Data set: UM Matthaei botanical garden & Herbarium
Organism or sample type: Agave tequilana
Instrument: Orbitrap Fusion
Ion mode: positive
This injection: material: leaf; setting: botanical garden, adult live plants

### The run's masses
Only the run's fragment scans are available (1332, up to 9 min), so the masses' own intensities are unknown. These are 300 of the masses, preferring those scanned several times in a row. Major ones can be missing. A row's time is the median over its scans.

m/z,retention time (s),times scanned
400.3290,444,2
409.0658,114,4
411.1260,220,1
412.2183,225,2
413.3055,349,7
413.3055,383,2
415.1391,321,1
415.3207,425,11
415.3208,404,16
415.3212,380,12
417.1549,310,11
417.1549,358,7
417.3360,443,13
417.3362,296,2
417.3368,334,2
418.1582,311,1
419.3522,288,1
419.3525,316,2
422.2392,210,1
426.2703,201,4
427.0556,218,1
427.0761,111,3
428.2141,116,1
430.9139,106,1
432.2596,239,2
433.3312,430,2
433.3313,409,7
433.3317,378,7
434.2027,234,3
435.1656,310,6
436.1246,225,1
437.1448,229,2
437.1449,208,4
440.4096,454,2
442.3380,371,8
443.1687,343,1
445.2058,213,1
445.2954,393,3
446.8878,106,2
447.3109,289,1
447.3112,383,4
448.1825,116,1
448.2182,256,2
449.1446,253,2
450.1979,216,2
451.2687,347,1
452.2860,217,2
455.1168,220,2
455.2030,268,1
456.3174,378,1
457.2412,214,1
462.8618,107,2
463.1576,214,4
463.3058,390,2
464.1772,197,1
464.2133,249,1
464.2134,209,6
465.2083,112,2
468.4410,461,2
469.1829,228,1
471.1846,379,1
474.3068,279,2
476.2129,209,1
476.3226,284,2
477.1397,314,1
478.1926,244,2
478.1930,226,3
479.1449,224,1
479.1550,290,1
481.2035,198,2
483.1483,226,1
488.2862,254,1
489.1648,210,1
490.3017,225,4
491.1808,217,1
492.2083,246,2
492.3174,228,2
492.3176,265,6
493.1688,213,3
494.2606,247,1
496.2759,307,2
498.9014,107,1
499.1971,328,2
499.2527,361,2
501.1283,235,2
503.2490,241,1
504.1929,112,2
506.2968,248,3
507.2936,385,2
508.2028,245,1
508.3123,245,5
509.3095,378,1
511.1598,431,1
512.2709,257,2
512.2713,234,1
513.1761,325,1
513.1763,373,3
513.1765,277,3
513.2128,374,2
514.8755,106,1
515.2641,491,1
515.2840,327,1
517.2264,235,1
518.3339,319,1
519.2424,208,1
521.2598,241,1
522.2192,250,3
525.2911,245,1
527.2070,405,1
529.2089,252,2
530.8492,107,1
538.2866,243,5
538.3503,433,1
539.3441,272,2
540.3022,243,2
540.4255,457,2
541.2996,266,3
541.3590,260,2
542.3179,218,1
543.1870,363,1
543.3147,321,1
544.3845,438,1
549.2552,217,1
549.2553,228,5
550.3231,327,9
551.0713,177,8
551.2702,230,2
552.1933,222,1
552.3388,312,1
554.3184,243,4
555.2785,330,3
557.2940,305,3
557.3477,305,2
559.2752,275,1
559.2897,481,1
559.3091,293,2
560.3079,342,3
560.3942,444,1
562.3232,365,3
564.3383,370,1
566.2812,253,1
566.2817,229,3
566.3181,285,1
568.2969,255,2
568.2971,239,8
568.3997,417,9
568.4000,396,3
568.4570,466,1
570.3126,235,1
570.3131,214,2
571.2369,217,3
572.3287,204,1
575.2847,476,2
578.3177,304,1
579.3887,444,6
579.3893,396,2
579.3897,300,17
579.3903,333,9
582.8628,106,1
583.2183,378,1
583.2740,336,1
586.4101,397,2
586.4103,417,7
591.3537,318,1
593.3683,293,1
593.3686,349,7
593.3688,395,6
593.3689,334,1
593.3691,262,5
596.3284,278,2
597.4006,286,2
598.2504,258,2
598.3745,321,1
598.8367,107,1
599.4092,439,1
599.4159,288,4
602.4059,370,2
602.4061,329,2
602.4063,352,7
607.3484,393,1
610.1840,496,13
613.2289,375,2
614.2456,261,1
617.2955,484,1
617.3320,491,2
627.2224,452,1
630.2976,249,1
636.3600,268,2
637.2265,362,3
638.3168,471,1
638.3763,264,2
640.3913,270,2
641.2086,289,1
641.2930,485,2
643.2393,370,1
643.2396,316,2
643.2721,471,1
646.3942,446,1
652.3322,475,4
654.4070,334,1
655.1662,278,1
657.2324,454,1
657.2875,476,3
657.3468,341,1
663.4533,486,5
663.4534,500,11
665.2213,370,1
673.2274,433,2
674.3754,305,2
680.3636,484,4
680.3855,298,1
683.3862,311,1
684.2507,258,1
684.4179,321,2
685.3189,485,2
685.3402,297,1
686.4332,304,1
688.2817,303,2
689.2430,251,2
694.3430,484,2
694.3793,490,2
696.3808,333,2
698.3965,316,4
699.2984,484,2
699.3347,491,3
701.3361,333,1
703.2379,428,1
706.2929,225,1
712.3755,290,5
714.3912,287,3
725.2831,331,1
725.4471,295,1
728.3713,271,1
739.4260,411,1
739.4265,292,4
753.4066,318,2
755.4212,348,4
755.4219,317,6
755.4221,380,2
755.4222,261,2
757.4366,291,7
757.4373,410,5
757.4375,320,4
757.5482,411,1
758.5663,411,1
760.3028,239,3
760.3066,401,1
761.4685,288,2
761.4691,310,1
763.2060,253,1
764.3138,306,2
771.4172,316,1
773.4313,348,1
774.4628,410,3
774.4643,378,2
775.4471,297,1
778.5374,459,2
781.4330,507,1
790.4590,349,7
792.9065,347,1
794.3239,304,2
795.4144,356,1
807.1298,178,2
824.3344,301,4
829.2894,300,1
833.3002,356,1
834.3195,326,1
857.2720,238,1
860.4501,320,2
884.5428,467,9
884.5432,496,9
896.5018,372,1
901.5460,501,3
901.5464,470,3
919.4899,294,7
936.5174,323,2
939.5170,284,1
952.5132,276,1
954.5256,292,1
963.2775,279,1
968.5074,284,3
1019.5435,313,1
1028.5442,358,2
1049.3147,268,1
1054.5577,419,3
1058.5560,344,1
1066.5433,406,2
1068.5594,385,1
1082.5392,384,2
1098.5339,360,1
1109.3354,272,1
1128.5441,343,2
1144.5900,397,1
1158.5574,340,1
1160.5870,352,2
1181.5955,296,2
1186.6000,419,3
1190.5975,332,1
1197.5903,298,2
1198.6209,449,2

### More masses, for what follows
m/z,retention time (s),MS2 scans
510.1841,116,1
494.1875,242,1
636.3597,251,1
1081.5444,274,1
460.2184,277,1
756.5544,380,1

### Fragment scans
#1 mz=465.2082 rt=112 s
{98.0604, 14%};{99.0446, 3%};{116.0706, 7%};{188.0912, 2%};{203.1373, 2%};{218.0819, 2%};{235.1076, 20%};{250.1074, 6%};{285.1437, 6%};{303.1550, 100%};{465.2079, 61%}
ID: Tentatively COC1=C(NC(CCC(N)=O)COC2OC(CO)C(O)C(O)C2O)CC(O)(CO)CC1=O or a related isomer (C19H32N2O11, [M+H]+). Confidence 0.51.
Ranked candidates for C19H32N2O11 [M+H]+:
- 0.38 COC1=C(NC(CCC(N)=O)COC2OC(CO)C(O)C(O)C2O)CC(O)(CO)CC1=O
- 0.18 COC1=C(NC(CCC(N)=O)COC2C(CO)OC(O)C(O)C2O)CC(O)(CO)CC1=O
- 0.03 COC1=C(NC(CO)CCC(N)=O)CC(CO)(OC2C(CO)OC(O)C(O)C2O)CC1=O
- 0.41 other

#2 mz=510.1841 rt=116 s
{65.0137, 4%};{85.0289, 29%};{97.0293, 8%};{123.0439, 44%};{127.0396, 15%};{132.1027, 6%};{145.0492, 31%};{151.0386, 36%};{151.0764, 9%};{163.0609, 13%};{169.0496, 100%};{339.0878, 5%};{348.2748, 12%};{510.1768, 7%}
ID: Peaks explained: 169.0496 C8H9O4+, 151.0386 C8H7O3+, 145.0492 C6H9O4+, 127.0396 C6H7O3+, 123.0439 C7H7O2+, 85.0289 C4H5O2+. Tentatively COc1cc(C(=O)OC2OC(CO)C(O)C(O)C2O)ccc1OC1OC(CO)C(O)C(O)C1O or a related isomer (C20H28O14, [M+NH4]+). Confidence 0.51.

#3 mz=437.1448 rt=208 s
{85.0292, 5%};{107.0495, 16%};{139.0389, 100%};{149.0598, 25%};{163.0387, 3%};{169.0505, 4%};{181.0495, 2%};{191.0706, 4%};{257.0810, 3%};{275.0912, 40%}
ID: OCC1OC(Oc2cc(O)c3c(c2)OC(c2ccc(O)cc2)C(O)C3)C(O)C(O)C1O or a close isomer (C21H24O10, [M+H]+). Confidence 0.94. Likely class: Flavonoids.
Ranked candidates for C21H24O10 [M+H]+:
- 0.39 OCC1OC(Oc2cc(O)c3c(c2)OC(c2ccc(O)cc2)C(O)C3)C(O)C(O)C1O
- 0.07 epiafzelechin 3-o-beta-d-allopyranoside, OCC1OC(OC2Cc3c(O)cc(O)cc3OC2c2ccc(O)cc2)C(O)C(O)C1O
- 0.04 OCC1OC(Oc2cc(O)cc3c2CC(O)C(c2ccc(O)cc2)O3)C(O)C(O)C1O
- 0.04 OCC1OC(Oc2ccc(C3Oc4cc(O)cc(O)c4CC3O)cc2)C(O)C(O)C1O
- 0.46 other

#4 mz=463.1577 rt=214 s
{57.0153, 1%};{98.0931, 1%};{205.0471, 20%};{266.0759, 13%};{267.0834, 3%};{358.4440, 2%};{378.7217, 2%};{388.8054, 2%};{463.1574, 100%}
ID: Tentatively COc1cc(C(O)C(CO)Oc2c(OC)cc(C(O)C(O)CO)cc2OC)ccc1O (C21H28O10, [M+Na]+). Confidence 0.59.
Ranked candidates for C21H28O10 [M+Na]+:
- 0.59 COc1cc(C(O)C(CO)Oc2c(OC)cc(C(O)C(O)CO)cc2OC)ccc1O
- 0.41 other

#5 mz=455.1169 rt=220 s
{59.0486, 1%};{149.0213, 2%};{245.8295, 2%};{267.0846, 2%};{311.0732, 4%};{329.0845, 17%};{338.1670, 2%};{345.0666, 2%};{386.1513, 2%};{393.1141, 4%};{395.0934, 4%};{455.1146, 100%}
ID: Tentatively Licoagroside B, Cc1occc(=O)c1OC1OC(COC(=O)CC(C)(O)CC(=O)O)C(O)C(O)C1O or a related isomer (C18H24O12, [M+Na]+). Confidence 0.68. Likely class: Saccharolipids.

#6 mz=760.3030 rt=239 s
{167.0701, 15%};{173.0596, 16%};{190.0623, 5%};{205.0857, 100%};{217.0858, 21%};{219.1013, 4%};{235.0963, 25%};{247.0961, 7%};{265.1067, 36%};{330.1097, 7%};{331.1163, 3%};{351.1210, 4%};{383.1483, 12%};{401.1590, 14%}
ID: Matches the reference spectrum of Eleutheroside E. Formula C34H46O18, ion [M+NH4]+, structure COc1cc(C2OCC3C(c4cc(OC)c(OC5OC(CO)C(O)C(O)C5O)c(OC)c4)OCC23)cc(OC)c1OC1OC(CO)C(O)C(O)C1O. Regioisomers cannot be ruled out by MS2. Class: Lignans, neolignans and related compounds / Lignan glycosides.

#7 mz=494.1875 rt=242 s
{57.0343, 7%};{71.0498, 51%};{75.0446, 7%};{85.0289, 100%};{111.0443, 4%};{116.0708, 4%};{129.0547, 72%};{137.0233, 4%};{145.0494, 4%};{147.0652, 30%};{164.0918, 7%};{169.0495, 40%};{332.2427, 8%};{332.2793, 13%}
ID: Tentatively COc1cc(C(=O)O)ccc1OC1OC(CO)C(O)C(O)C1OC1OC(C)C(O)C(O)C1O or a related isomer (C20H28O13, [M+NH4]+). Confidence 0.52. Likely class: Tannins.

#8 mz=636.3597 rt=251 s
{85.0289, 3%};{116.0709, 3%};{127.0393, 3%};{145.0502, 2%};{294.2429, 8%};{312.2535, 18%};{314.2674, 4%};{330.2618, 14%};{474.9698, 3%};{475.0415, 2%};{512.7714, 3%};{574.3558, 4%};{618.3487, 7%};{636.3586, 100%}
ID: A weak lead: Hex2Cer 18:2;O2, C30H53NO13, [M+H]+. Confidence 0.62.

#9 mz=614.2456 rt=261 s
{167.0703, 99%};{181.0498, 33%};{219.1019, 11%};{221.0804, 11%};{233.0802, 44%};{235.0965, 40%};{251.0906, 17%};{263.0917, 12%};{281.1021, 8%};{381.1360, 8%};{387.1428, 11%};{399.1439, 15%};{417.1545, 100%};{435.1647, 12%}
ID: Tentatively COc1cc(C(=O)C2COC(c3cc(OC)c(OC4OC(CO)C(O)C(O)C4O)c(OC)c3)C2CO)cc(OC)c1O or a related isomer (C28H36O14, [M+NH4]+). Confidence 0.51. Likely class: Lignan glycosides.

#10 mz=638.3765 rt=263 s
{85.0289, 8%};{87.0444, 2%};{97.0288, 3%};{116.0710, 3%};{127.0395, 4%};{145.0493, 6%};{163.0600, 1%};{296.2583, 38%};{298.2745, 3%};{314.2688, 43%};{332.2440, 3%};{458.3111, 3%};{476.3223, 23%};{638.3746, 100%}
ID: A weak lead: Hex2Cer 18:1;O2, C30H55NO13, [M+H]+. Confidence 0.51.

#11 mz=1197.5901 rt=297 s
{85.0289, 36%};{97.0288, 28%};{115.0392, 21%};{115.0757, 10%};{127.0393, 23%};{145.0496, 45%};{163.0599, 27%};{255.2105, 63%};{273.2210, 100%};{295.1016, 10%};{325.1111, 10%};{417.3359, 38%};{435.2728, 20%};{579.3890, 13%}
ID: Tentatively CC1CCC2(OC1)OC1CC3C4CCC5CC(OC6OC(CO)C(OC7OC(CO)C(O)C(OC8OC(CO)C(O)C(OC9OCC(O)C(O)C9O)C8O)C7OC7OC(CO)C(O)C(O)C7O)C(O)C6O)CCC5(C)C4CCC3(C)C1C2C or a related isomer (C56H92O27, [M+H]+). Confidence 0.52. Likely class: Steroids and steroid derivatives.

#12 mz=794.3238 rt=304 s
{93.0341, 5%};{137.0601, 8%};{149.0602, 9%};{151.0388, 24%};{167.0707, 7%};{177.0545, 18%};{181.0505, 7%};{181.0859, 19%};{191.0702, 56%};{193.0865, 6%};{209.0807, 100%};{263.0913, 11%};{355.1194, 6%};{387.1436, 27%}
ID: Tentatively COc1cc(C(O)C(CO)Oc2c(OC)cc(C3OC(c4cc(OC)c(O)c(OC)c4)C4COCC34)cc2OC)ccc1OC1OC(CO)C(O)C(O)C1O or a related isomer (C38H48O17, [M+NH4]+). Confidence 0.52. Likely class: Lignan glycosides.

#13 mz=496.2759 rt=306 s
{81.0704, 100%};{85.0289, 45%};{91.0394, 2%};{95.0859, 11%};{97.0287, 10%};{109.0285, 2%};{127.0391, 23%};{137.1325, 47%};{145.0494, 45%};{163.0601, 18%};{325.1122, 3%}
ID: Assigned product ions: 137.1325 C10H17+, 81.0704 C6H9+. Tentatively Jasminoside N, CC(C)=CCCC(C)=CCOC1OC(COC2OC(CO)C(O)C(O)C2O)C(O)C(O)C1O or a related isomer (C22H38O11, [M+NH4]+). Confidence 0.51. Likely class: Prenol lipids.
Ranked candidates for C22H38O11 [M+NH4]+:
- 0.12 Jasminoside N, CC(C)=CCCC(C)=CCOC1OC(COC2OC(CO)C(O)C(O)C2O)C(O)C(O)C1O
- 0.09 C=CC(C)(CCC=C(C)C)OC1OC(CO)C(OC2OC(CO)C(O)C(O)C2O)C(O)C1O
- 0.06 CC(C)=CCCC(C)=CCOC1OC(CO)C(OC2OC(CO)C(O)C(O)C2O)C(O)C1O
- 0.03 C=CC(C)(CCC=C(C)C)OC1OC(COC2OC(CO)C(O)C(O)C2O)C(O)C(O)C1O (in silico)
- 0.70 other

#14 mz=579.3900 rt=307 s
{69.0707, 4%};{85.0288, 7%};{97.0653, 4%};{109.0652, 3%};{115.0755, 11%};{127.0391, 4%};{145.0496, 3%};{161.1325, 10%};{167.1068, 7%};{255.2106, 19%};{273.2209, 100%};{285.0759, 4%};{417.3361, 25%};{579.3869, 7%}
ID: Peaks explained: 417.3361 C27H45O3+, 273.2209 C19H29O+, 255.2106 C19H27+, 161.1325 C12H17+, 115.0755 C6H11O2+, 85.0288 C4H5O2+. [M+H]+ of C33H54O8; probably Timosaponin a1, CC1CCC2(OC1)OC1CC3C4CCC5CC(OC6OC(CO)C(O)C(O)C6O)CCC5(C)C4CCC3(C)C1C2C or a near isomer. Confidence 0.90.
Ranked candidates:
- 0.50 Timosaponin a1, CC1CCC2(OC1)OC1CC3C4CCC5CC(OC6OC(CO)C(O)C(O)C6O)CCC5(C)C4CCC3(C)C1C2C as [M+H]+
- 0.05 Asparagoside B, CC(CCC1(O)OC2CC3C4CCC5CC(O)CCC5(C)C4CCC3(C)C2C1C)COC1OC(CO)C(O)C(O)C1O as [M+H-H2O]+
- 0.03 CC1CCC2(OC1)OC1CC3C4CCC5CC(OC(O)C(O)=C(O)C(O)CCO)CCC5(C)C4CCC3(C)C1C2C as [M+H]+
- 0.42 other

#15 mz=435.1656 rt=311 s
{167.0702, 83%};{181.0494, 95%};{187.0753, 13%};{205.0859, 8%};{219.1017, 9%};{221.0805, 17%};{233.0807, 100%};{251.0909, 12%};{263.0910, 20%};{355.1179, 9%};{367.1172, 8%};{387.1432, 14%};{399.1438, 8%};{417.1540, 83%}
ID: Assigned product ions: 417.1540 C22H25O8+, 263.0910 C14H15O5+, 233.0807 C13H13O4+, 221.0805 C12H13O4+, 181.0494 C9H9O4+, 167.0702 C9H11O3+. Tentatively Ciwujiatone, COc1cc(C(=O)C2COC(c3cc(OC)c(O)c(OC)c3)C2CO)cc(OC)c1O or a related isomer (C22H26O9, [M+H]+). Confidence 0.52. Likely class: Furanoid lignans.
Ranked candidates for C22H26O9 [M+H]+:
- 0.27 Ciwujiatone, COc1cc(C(=O)C2COC(c3cc(OC)c(O)c(OC)c3)C2CO)cc(OC)c1O
- 0.03 COc1cc(C2OCC3C2COC3(O)c2cc(OC)c(O)c(OC)c2)cc(OC)c1O (in silico)
- 0.70 other

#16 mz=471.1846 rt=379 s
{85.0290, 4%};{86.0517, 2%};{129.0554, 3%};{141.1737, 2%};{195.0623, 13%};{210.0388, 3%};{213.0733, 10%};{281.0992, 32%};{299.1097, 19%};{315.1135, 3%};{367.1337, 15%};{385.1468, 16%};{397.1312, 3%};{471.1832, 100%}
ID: Likely CC(O)CC(=O)OC(C)CC(=O)OC(C)CC(=O)OC(C)CC(=O)OC(C)CC(=O)O (C20H32O11, [M+Na]+). Confidence 0.77. Likely class: Carboxylic acids and derivatives.
Ranked candidates for C20H32O11 [M+Na]+:
- 0.77 CC(O)CC(=O)OC(C)CC(=O)OC(C)CC(=O)OC(C)CC(=O)OC(C)CC(=O)O
- 0.23 other

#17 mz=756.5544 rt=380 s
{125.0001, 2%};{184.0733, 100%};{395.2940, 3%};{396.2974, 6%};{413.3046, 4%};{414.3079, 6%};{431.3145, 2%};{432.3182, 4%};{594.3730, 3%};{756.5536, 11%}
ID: Fragments are those of a phosphatidylcholine. Mass fits PC 34:3, C42H78NO8P, as [M+H]+.

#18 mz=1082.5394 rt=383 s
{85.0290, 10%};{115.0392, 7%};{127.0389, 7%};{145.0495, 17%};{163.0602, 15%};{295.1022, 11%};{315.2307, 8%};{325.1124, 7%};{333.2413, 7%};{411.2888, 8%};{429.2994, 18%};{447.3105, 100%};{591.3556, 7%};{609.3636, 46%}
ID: Tentatively CC1CCC2(OC1)OC1CC3C4CC(O)C5CC(OC6OC(CO)C(OC7OC(CO)C(O)C(OC8OCC(O)C(O)C8O)C7OC7OC(CO)C(O)C(O)C7O)C(O)C6O)CCC5(C)C4CC(=O)C3(C)C1C2C or a related isomer (C50H80O24, [M+NH4]+). Confidence 0.52. Likely class: Steroids and steroid derivatives.
Ranked candidates for C50H80O24 [M+NH4]+:
- 0.11 CC1CCC2(OC1)OC1CC3C4CC(O)C5CC(OC6OC(CO)C(OC7OC(CO)C(O)C(OC8OCC(O)C(O)C8O)C7OC7OC(CO)C(O)C(O)C7O)C(O)C6O)CCC5(C)C4CC(=O)C3(C)C1C2C
- 0.08 CC1CCC2(OC1)OC1CC3C4CCC5CC(OC6OC(CO)C(OC7OC(CO)C(O)C(OC8OCC(O)C(O)C8O)C7OC7OC(CO)C(O)C(O)C7O)C(O)C6O)C(O)CC5(C)C4CC(=O)C3(C)C1C2C
- 0.81 other

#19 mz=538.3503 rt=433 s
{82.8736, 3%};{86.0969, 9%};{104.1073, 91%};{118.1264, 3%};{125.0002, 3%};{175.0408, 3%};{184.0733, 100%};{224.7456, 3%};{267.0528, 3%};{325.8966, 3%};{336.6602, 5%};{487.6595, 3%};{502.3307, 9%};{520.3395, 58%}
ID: Likely the lipid LPC 18:1;O (C26H52NO8P, [M+H]+). Confidence 0.89.

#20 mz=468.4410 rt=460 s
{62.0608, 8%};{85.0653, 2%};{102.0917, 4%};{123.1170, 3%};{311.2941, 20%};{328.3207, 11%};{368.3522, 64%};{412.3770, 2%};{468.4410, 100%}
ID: [M+H]+ of C29H57NO3; probably CCCCCCCCCCCCCCCCCC(=O)OCCN1C(C)(C)CC(O)CC1(C)C or a near isomer. Confidence 0.72. Likely class: Fatty Acyls.

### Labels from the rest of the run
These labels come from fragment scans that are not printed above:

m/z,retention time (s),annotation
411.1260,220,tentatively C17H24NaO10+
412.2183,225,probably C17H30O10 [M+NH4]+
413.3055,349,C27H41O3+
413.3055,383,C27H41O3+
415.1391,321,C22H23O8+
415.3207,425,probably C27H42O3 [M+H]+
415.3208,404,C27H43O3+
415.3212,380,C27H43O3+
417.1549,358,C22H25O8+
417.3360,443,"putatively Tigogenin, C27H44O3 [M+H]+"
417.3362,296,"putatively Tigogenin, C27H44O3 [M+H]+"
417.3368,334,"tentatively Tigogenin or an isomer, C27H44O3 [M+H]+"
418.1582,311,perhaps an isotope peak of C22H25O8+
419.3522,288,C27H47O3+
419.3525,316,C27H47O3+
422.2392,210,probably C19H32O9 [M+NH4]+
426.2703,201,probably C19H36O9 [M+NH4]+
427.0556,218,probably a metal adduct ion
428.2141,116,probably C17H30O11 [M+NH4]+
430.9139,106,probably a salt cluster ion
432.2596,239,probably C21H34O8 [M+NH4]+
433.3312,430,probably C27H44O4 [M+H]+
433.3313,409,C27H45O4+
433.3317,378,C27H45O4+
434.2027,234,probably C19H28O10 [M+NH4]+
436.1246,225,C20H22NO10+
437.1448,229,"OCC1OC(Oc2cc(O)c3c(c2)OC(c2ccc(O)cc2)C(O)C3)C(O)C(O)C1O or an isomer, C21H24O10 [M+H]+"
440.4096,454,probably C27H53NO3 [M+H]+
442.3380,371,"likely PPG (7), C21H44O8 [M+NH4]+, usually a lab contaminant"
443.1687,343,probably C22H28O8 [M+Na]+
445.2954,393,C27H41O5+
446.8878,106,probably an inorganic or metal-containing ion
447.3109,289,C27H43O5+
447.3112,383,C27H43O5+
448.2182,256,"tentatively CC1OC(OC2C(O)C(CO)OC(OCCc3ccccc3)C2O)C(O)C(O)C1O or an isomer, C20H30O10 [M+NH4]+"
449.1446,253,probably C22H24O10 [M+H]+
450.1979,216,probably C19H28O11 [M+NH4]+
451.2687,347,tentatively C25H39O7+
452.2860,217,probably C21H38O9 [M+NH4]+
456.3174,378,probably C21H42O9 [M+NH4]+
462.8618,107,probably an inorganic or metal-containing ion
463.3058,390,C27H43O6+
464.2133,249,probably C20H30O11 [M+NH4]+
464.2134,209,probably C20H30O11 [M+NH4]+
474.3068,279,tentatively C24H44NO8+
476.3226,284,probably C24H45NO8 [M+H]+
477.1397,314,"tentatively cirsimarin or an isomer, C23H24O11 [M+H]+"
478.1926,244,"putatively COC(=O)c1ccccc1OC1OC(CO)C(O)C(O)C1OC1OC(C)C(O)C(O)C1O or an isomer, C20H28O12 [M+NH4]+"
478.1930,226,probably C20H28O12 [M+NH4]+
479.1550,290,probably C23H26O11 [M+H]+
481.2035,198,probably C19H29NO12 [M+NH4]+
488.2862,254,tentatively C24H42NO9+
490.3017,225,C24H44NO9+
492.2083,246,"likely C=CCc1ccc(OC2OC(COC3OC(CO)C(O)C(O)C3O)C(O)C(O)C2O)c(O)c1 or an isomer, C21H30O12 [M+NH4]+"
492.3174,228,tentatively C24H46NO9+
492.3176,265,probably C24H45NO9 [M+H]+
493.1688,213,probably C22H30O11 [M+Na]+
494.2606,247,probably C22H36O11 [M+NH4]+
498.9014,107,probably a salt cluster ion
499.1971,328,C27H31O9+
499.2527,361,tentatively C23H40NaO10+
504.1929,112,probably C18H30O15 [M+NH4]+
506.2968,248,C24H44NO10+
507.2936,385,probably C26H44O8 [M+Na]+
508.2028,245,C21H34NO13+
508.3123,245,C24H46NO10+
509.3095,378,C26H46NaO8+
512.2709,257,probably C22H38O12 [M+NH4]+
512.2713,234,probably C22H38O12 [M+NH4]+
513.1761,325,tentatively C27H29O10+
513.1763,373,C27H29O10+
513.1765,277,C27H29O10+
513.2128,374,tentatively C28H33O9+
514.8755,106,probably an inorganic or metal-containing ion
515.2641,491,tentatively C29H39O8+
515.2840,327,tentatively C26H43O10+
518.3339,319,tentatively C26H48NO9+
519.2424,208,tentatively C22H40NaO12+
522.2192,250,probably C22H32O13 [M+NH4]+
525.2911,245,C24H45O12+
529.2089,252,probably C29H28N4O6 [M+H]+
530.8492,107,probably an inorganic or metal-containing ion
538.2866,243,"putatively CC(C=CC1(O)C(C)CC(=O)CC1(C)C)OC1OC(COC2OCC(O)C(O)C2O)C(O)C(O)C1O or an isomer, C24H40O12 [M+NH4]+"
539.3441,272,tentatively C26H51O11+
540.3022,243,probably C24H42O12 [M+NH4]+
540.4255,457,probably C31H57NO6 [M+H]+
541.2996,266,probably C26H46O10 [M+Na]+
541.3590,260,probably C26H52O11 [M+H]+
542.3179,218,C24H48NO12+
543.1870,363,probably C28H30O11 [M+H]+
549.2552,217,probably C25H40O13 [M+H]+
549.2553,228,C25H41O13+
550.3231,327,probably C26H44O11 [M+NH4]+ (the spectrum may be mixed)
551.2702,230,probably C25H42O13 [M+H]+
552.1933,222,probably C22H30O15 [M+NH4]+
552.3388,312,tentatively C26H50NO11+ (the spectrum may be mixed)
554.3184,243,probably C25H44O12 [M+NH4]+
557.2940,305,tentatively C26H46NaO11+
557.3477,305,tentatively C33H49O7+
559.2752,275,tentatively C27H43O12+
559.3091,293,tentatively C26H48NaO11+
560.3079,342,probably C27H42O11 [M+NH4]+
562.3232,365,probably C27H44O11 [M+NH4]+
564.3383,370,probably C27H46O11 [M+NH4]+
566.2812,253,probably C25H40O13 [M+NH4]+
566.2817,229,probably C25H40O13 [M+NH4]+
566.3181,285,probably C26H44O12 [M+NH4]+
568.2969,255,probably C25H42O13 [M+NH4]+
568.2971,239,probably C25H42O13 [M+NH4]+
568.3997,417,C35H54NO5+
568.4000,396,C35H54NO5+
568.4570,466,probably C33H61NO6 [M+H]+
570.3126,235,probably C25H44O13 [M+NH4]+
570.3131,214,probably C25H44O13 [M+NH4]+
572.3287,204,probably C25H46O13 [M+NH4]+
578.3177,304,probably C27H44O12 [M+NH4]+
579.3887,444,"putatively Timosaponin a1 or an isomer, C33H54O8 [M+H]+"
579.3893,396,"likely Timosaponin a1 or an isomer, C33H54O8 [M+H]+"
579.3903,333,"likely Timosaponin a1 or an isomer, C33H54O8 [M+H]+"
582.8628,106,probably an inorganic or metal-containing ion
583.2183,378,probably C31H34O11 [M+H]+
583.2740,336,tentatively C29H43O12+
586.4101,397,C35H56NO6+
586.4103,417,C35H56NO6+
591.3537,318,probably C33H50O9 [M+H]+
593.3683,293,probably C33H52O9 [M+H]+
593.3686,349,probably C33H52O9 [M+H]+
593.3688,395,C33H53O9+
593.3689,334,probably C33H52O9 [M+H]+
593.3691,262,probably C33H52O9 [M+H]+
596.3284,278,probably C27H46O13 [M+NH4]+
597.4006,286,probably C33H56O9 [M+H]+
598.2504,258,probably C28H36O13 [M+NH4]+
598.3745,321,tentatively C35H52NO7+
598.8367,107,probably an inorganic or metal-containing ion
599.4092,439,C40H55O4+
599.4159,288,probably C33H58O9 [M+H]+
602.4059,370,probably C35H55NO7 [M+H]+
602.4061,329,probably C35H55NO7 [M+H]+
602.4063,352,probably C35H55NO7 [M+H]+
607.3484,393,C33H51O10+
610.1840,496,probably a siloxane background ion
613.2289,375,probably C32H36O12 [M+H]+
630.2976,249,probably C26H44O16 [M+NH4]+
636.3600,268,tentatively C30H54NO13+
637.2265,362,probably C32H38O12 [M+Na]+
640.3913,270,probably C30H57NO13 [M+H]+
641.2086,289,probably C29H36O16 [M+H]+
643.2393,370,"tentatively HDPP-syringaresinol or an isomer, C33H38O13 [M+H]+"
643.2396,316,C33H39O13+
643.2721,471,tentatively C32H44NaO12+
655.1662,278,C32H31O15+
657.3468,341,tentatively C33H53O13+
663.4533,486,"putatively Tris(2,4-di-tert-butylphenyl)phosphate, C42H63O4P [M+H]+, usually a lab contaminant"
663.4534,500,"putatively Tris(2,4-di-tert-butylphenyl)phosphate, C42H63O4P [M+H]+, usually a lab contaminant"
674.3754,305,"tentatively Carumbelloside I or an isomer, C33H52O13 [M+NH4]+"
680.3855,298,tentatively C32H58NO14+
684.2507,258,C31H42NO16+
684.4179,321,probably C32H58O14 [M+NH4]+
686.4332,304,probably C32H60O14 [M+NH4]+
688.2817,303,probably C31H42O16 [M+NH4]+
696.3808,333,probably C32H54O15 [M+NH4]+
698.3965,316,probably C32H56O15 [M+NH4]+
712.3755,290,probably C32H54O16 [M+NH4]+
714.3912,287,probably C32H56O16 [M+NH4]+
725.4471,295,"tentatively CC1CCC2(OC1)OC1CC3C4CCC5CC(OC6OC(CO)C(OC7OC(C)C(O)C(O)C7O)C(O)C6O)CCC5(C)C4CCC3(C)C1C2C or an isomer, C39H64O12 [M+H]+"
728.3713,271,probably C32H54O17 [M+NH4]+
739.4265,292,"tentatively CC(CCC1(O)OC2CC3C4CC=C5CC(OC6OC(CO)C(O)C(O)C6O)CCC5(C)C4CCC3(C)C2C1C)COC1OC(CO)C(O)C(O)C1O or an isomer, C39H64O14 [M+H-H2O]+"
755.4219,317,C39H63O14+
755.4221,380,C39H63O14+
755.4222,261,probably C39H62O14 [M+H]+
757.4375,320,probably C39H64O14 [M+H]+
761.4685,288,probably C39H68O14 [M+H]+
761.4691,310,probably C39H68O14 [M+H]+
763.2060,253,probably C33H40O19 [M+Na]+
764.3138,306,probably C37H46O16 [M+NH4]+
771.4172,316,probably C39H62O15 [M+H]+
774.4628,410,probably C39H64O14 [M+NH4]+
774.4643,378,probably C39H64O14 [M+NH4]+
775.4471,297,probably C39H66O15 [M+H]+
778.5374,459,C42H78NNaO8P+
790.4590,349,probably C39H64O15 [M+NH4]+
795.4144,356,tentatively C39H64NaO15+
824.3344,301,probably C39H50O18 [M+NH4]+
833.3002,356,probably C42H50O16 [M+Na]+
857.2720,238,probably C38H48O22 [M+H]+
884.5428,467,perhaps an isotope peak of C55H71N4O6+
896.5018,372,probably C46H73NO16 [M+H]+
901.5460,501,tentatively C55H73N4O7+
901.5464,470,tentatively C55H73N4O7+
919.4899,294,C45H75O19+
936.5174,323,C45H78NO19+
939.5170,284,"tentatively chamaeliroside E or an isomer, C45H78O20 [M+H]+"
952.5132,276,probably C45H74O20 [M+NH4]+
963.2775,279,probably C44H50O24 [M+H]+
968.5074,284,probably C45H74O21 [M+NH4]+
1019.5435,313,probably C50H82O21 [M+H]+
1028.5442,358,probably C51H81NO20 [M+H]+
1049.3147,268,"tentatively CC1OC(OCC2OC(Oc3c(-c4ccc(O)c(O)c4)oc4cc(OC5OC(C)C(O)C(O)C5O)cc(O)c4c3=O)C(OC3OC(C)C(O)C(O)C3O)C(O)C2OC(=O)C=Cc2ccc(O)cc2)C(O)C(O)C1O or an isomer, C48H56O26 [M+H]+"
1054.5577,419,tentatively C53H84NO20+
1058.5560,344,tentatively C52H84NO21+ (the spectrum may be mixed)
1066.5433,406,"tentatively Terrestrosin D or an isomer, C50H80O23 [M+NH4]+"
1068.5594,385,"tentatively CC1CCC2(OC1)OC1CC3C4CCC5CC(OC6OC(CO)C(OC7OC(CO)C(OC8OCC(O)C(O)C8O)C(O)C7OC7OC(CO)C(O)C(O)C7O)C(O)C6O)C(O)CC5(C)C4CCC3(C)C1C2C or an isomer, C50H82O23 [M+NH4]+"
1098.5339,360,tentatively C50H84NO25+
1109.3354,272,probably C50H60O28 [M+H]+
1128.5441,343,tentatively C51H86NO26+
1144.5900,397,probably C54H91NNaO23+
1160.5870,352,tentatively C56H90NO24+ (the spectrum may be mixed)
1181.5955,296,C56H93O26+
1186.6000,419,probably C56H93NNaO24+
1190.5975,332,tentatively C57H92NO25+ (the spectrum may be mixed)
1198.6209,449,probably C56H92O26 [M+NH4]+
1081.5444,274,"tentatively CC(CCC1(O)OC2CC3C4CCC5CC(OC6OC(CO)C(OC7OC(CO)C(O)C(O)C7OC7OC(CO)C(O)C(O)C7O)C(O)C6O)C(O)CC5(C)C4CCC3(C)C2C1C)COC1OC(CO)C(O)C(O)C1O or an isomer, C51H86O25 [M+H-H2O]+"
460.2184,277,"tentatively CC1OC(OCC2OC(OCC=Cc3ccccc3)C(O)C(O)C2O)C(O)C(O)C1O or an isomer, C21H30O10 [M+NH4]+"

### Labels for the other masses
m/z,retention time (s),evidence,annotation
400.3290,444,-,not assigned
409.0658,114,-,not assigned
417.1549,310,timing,probably [M+H-H2O]+ of the molecule that gives 435.1656 (tentatively Ciwujiatone or an isomer)
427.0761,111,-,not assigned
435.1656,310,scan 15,"tentatively Ciwujiatone or an isomer, C22H26O9 [M+H]+"
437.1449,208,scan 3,"OCC1OC(Oc2cc(O)c3c(c2)OC(c2ccc(O)cc2)C(O)C3)C(O)C(O)C1O or an isomer, C21H24O10 [M+H]+"
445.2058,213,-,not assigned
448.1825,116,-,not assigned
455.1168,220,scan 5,"tentatively Licoagroside B or an isomer, C18H24O12 [M+Na]+"
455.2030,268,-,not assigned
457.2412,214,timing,probably [M+Na]+ of the molecule that gives 452.2860 (C21H38O9)
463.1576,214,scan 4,"tentatively COc1cc(C(O)C(CO)Oc2c(OC)cc(C(O)C(O)CO)cc2OC)ccc1O, C21H28O10 [M+Na]+"
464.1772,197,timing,probably [M+H]+ of the molecule that gives 481.2035 (C19H29NO12)
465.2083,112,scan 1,"tentatively COC1=C(NC(CCC(N)=O)COC2OC(CO)C(O)C(O)C2O)CC(O)(CO)CC1=O or an isomer, C19H32N2O11 [M+H]+"
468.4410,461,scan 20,"likely CCCCCCCCCCCCCCCCCC(=O)OCCN1C(C)(C)CC(O)CC1(C)C or an isomer, C29H57NO3 [M+H]+, usually a lab contaminant"
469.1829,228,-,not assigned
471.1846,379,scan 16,"likely CC(O)CC(=O)OC(C)CC(=O)OC(C)CC(=O)OC(C)CC(=O)OC(C)CC(=O)O, C20H32O11 [M+Na]+"
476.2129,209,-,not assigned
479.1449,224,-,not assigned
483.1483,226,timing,probably [M+Na]+ of the molecule that gives 478.1930 (C20H28O12)
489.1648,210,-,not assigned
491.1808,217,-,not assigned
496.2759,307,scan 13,"tentatively Jasminoside N or an isomer, C22H38O11 [M+NH4]+"
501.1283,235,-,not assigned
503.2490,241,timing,probably [M+H-H2O]+ of the molecule that gives 538.2866 (C24H40O12)
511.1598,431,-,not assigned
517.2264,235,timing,probably [M+Na]+ of the molecule that gives 512.2713 (C22H38O12)
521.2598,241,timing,probably [M+H]+ of the molecule that gives 538.2866 (C24H40O12)
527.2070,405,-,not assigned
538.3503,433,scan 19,"likely LPC 18:1;O, C26H52NO8P [M+H]+"
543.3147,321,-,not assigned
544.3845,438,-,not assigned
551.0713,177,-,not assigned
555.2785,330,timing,probably [M+Na]+ of the molecule that gives 550.3231 (C26H44O11)
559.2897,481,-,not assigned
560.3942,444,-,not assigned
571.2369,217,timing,probably [M+Na]+ of the molecule that gives 549.2552 (C25H40O13)
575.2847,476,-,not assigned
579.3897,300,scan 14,"likely Timosaponin a1 or an isomer, C33H54O8 [M+H]+"
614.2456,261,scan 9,"tentatively COc1cc(C(=O)C2COC(c3cc(OC)c(OC4OC(CO)C(O)C(O)C4O)c(OC)c3)C2CO)cc(OC)c1O or an isomer, C28H36O14 [M+NH4]+"
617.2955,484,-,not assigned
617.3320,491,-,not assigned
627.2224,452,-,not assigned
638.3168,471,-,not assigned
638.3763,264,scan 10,"tentatively Hex2Cer 18:1;O2, C30H55NO13 [M+H]+"
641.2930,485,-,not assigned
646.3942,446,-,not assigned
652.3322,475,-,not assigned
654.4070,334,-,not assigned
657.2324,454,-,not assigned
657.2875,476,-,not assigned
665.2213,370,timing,probably [M+Na]+ of the molecule that gives 643.2393 (tentatively HDPP-syringaresinol or an isomer)
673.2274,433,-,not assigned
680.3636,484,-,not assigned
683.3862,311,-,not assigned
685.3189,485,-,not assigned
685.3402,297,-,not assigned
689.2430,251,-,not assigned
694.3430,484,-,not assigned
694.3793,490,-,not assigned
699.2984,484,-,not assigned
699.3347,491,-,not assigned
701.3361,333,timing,probably [M+Na]+ of the molecule that gives 696.3808 (C32H54O15)
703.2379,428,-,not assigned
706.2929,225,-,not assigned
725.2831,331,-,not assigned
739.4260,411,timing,probably [M+H-H2O]+ of the molecule that gives 774.4628 (C39H64O14)
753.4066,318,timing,probably [M+H-H2O]+ of the molecule that gives 771.4172 (C39H62O15)
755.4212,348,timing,probably [M+H-H2O]+ of the molecule that gives 790.4590 (C39H64O15)
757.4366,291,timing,probably [M+H]+ of the molecule that gives 739.4265 (C39H64O14)
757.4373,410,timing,probably [M+H]+ of the molecule that gives 774.4628 (C39H64O14)
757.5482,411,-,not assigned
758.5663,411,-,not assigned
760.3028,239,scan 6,"putatively Eleutheroside E or an isomer, C34H46O18 [M+NH4]+"
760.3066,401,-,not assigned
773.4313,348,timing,probably [M+H]+ of the molecule that gives 790.4590 (C39H64O15)
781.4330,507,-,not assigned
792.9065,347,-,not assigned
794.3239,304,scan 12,"tentatively COc1cc(C(O)C(CO)Oc2c(OC)cc(C3OC(c4cc(OC)c(O)c(OC)c4)C4COCC34)cc2OC)ccc1OC1OC(CO)C(O)C(O)C1O or an isomer, C38H48O17 [M+NH4]+"
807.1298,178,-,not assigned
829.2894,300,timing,probably [M+Na]+ of the molecule that gives 824.3344 (C39H50O18)
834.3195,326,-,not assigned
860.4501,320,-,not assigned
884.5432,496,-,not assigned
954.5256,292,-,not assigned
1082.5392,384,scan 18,"tentatively CC1CCC2(OC1)OC1CC3C4CC(O)C5CC(OC6OC(CO)C(OC7OC(CO)C(O)C(OC8OCC(O)C(O)C8O)C7OC7OC(CO)C(O)C(O)C7O)C(O)C6O)CCC5(C)C4CC(=O)C3(C)C1C2C or an isomer, C50H80O24 [M+NH4]+"
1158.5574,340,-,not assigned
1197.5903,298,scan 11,"tentatively CC1CCC2(OC1)OC1CC3C4CCC5CC(OC6OC(CO)C(OC7OC(CO)C(O)C(OC8OC(CO)C(O)C(OC9OCC(O)C(O)C9O)C8O)C7OC7OC(CO)C(O)C(O)C7O)C(O)C6O)CCC5(C)C4CCC3(C)C1C2C or an isomer, C56H92O27 [M+H]+"
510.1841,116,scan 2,"tentatively COc1cc(C(=O)OC2OC(CO)C(O)C(O)C2O)ccc1OC1OC(CO)C(O)C(O)C1O or an isomer, C20H28O14 [M+NH4]+"
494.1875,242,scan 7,"tentatively COc1cc(C(=O)O)ccc1OC1OC(CO)C(O)C(O)C1OC1OC(C)C(O)C(O)C1O or an isomer, C20H28O13 [M+NH4]+"
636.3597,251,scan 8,"tentatively Hex2Cer 18:2;O2, C30H53NO13 [M+H]+"
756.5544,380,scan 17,"PC 34:3, C42H78NO8P [M+H]+"

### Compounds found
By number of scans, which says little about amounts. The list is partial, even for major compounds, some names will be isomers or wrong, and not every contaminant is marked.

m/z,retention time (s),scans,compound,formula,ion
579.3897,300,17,likely Timosaponin a1 or an isomer,C33H54O8,[M+H]+
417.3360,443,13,putatively Tigogenin,C27H44O3,[M+H]+
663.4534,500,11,"putatively Tris(2,4-di-tert-butylphenyl)phosphate, usually a lab contaminant",C42H63O4P,[M+H]+
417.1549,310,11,tentatively Ciwujiatone or an isomer,C22H26O9,probably [M+H-H2O]+
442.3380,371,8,"likely PPG (7), usually a lab contaminant",C21H44O8,[M+NH4]+
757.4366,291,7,tentatively CC(CCC1(O)OC2CC3C4CC=C5CC(OC6OC(CO)C(O)C(O)C6O)CCC5(C)C4CCC3(C)C2C1C)COC1OC(CO)C(O)C(O)C1O or an isomer,C39H64O14,probably [M+H]+
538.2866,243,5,putatively CC(C=CC1(O)C(C)CC(=O)CC1(C)C)OC1OC(COC2OCC(O)C(O)C2O)C(O)C(O)C1O or an isomer,C24H40O12,[M+NH4]+
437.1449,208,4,OCC1OC(Oc2cc(O)c3c(c2)OC(c2ccc(O)cc2)C(O)C3)C(O)C(O)C1O or an isomer,C21H24O10,[M+H]+
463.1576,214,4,tentatively COc1cc(C(O)C(CO)Oc2c(OC)cc(C(O)C(O)CO)cc2OC)ccc1O,C21H28O10,[M+Na]+
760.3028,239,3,putatively Eleutheroside E or an isomer,C34H46O18,[M+NH4]+
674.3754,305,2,tentatively Carumbelloside I or an isomer,C33H52O13,[M+NH4]+
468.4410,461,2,"likely CCCCCCCCCCCCCCCCCC(=O)OCCN1C(C)(C)CC(O)CC1(C)C or an isomer, usually a lab contaminant",C29H57NO3,[M+H]+
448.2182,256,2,tentatively CC1OC(OC2C(O)C(CO)OC(OCCc3ccccc3)C2O)C(O)C(O)C1O or an isomer,C20H30O10,[M+NH4]+
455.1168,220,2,tentatively Licoagroside B or an isomer,C18H24O12,[M+Na]+
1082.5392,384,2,tentatively CC1CCC2(OC1)OC1CC3C4CC(O)C5CC(OC6OC(CO)C(OC7OC(CO)C(O)C(OC8OCC(O)C(O)C8O)C7OC7OC(CO)C(O)C(O)C7O)C(O)C6O)CCC5(C)C4CC(=O)C3(C)C1C2C or an isomer,C50H80O24,[M+NH4]+
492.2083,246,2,likely C=CCc1ccc(OC2OC(COC3OC(CO)C(O)C(O)C3O)C(O)C(O)C2O)c(O)c1 or an isomer,C21H30O12,[M+NH4]+
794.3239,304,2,tentatively COc1cc(C(O)C(CO)Oc2c(OC)cc(C3OC(c4cc(OC)c(O)c(OC)c4)C4COCC34)cc2OC)ccc1OC1OC(CO)C(O)C(O)C1O or an isomer,C38H48O17,[M+NH4]+
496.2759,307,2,tentatively Jasminoside N or an isomer,C22H38O11,[M+NH4]+
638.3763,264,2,tentatively Hex2Cer 18:1;O2,C30H55NO13,[M+H]+
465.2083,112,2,tentatively COC1=C(NC(CCC(N)=O)COC2OC(CO)C(O)C(O)C2O)CC(O)(CO)CC1=O or an isomer,C19H32N2O11,[M+H]+
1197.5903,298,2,tentatively CC1CCC2(OC1)OC1CC3C4CCC5CC(OC6OC(CO)C(OC7OC(CO)C(O)C(OC8OC(CO)C(O)C(OC9OCC(O)C(O)C9O)C8O)C7OC7OC(CO)C(O)C(O)C7O)C(O)C6O)CCC5(C)C4CCC3(C)C1C2C or an isomer,C56H92O27,[M+H]+
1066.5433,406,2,tentatively Terrestrosin D or an isomer,C50H80O23,[M+NH4]+
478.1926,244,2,putatively COC(=O)c1ccccc1OC1OC(CO)C(O)C(O)C1OC1OC(C)C(O)C(O)C1O or an isomer,C20H28O12,[M+NH4]+
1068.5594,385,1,tentatively CC1CCC2(OC1)OC1CC3C4CCC5CC(OC6OC(CO)C(OC7OC(CO)C(OC8OCC(O)C(O)C8O)C(O)C7OC7OC(CO)C(O)C(O)C7O)C(O)C6O)C(O)CC5(C)C4CCC3(C)C1C2C or an isomer,C50H82O23,[M+NH4]+
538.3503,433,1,likely LPC 18:1;O,C26H52NO8P,[M+H]+
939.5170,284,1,tentatively chamaeliroside E or an isomer,C45H78O20,[M+H]+
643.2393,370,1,tentatively HDPP-syringaresinol or an isomer,C33H38O13,[M+H]+
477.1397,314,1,tentatively cirsimarin or an isomer,C23H24O11,[M+H]+
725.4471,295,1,tentatively CC1CCC2(OC1)OC1CC3C4CCC5CC(OC6OC(CO)C(OC7OC(C)C(O)C(O)C7O)C(O)C6O)CCC5(C)C4CCC3(C)C1C2C or an isomer,C39H64O12,[M+H]+
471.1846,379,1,likely CC(O)CC(=O)OC(C)CC(=O)OC(C)CC(=O)OC(C)CC(=O)OC(C)CC(=O)O,C20H32O11,[M+Na]+
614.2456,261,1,tentatively COc1cc(C(=O)C2COC(c3cc(OC)c(OC4OC(CO)C(O)C(O)C4O)c(OC)c3)C2CO)cc(OC)c1O or an isomer,C28H36O14,[M+NH4]+
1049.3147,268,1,tentatively CC1OC(OCC2OC(Oc3c(-c4ccc(O)c(O)c4)oc4cc(OC5OC(C)C(O)C(O)C5O)cc(O)c4c3=O)C(OC3OC(C)C(O)C(O)C3O)C(O)C2OC(=O)C=Cc2ccc(O)cc2)C(O)C(O)C1O or an isomer,C48H56O26,[M+H]+
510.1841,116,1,tentatively COc1cc(C(=O)OC2OC(CO)C(O)C(O)C2O)ccc1OC1OC(CO)C(O)C(O)C1O or an isomer,C20H28O14,[M+NH4]+
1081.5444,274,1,tentatively CC(CCC1(O)OC2CC3C4CCC5CC(OC6OC(CO)C(OC7OC(CO)C(O)C(O)C7OC7OC(CO)C(O)C(O)C7O)C(O)C6O)C(O)CC5(C)C4CCC3(C)C2C1C)COC1OC(CO)C(O)C(O)C1O or an isomer,C51H86O25,[M+H-H2O]+
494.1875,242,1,tentatively COc1cc(C(=O)O)ccc1OC1OC(CO)C(O)C(O)C1OC1OC(C)C(O)C(O)C1O or an isomer,C20H28O13,[M+NH4]+
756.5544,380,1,PC 34:3,C42H78NO8P,[M+H]+
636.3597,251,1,tentatively Hex2Cer 18:2;O2,C30H53NO13,[M+H]+
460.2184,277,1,tentatively CC1OC(OCC2OC(OCC=Cc3ccccc3)C(O)C(O)C2O)C(O)C(O)C1O or an isomer,C21H30O10,[M+NH4]+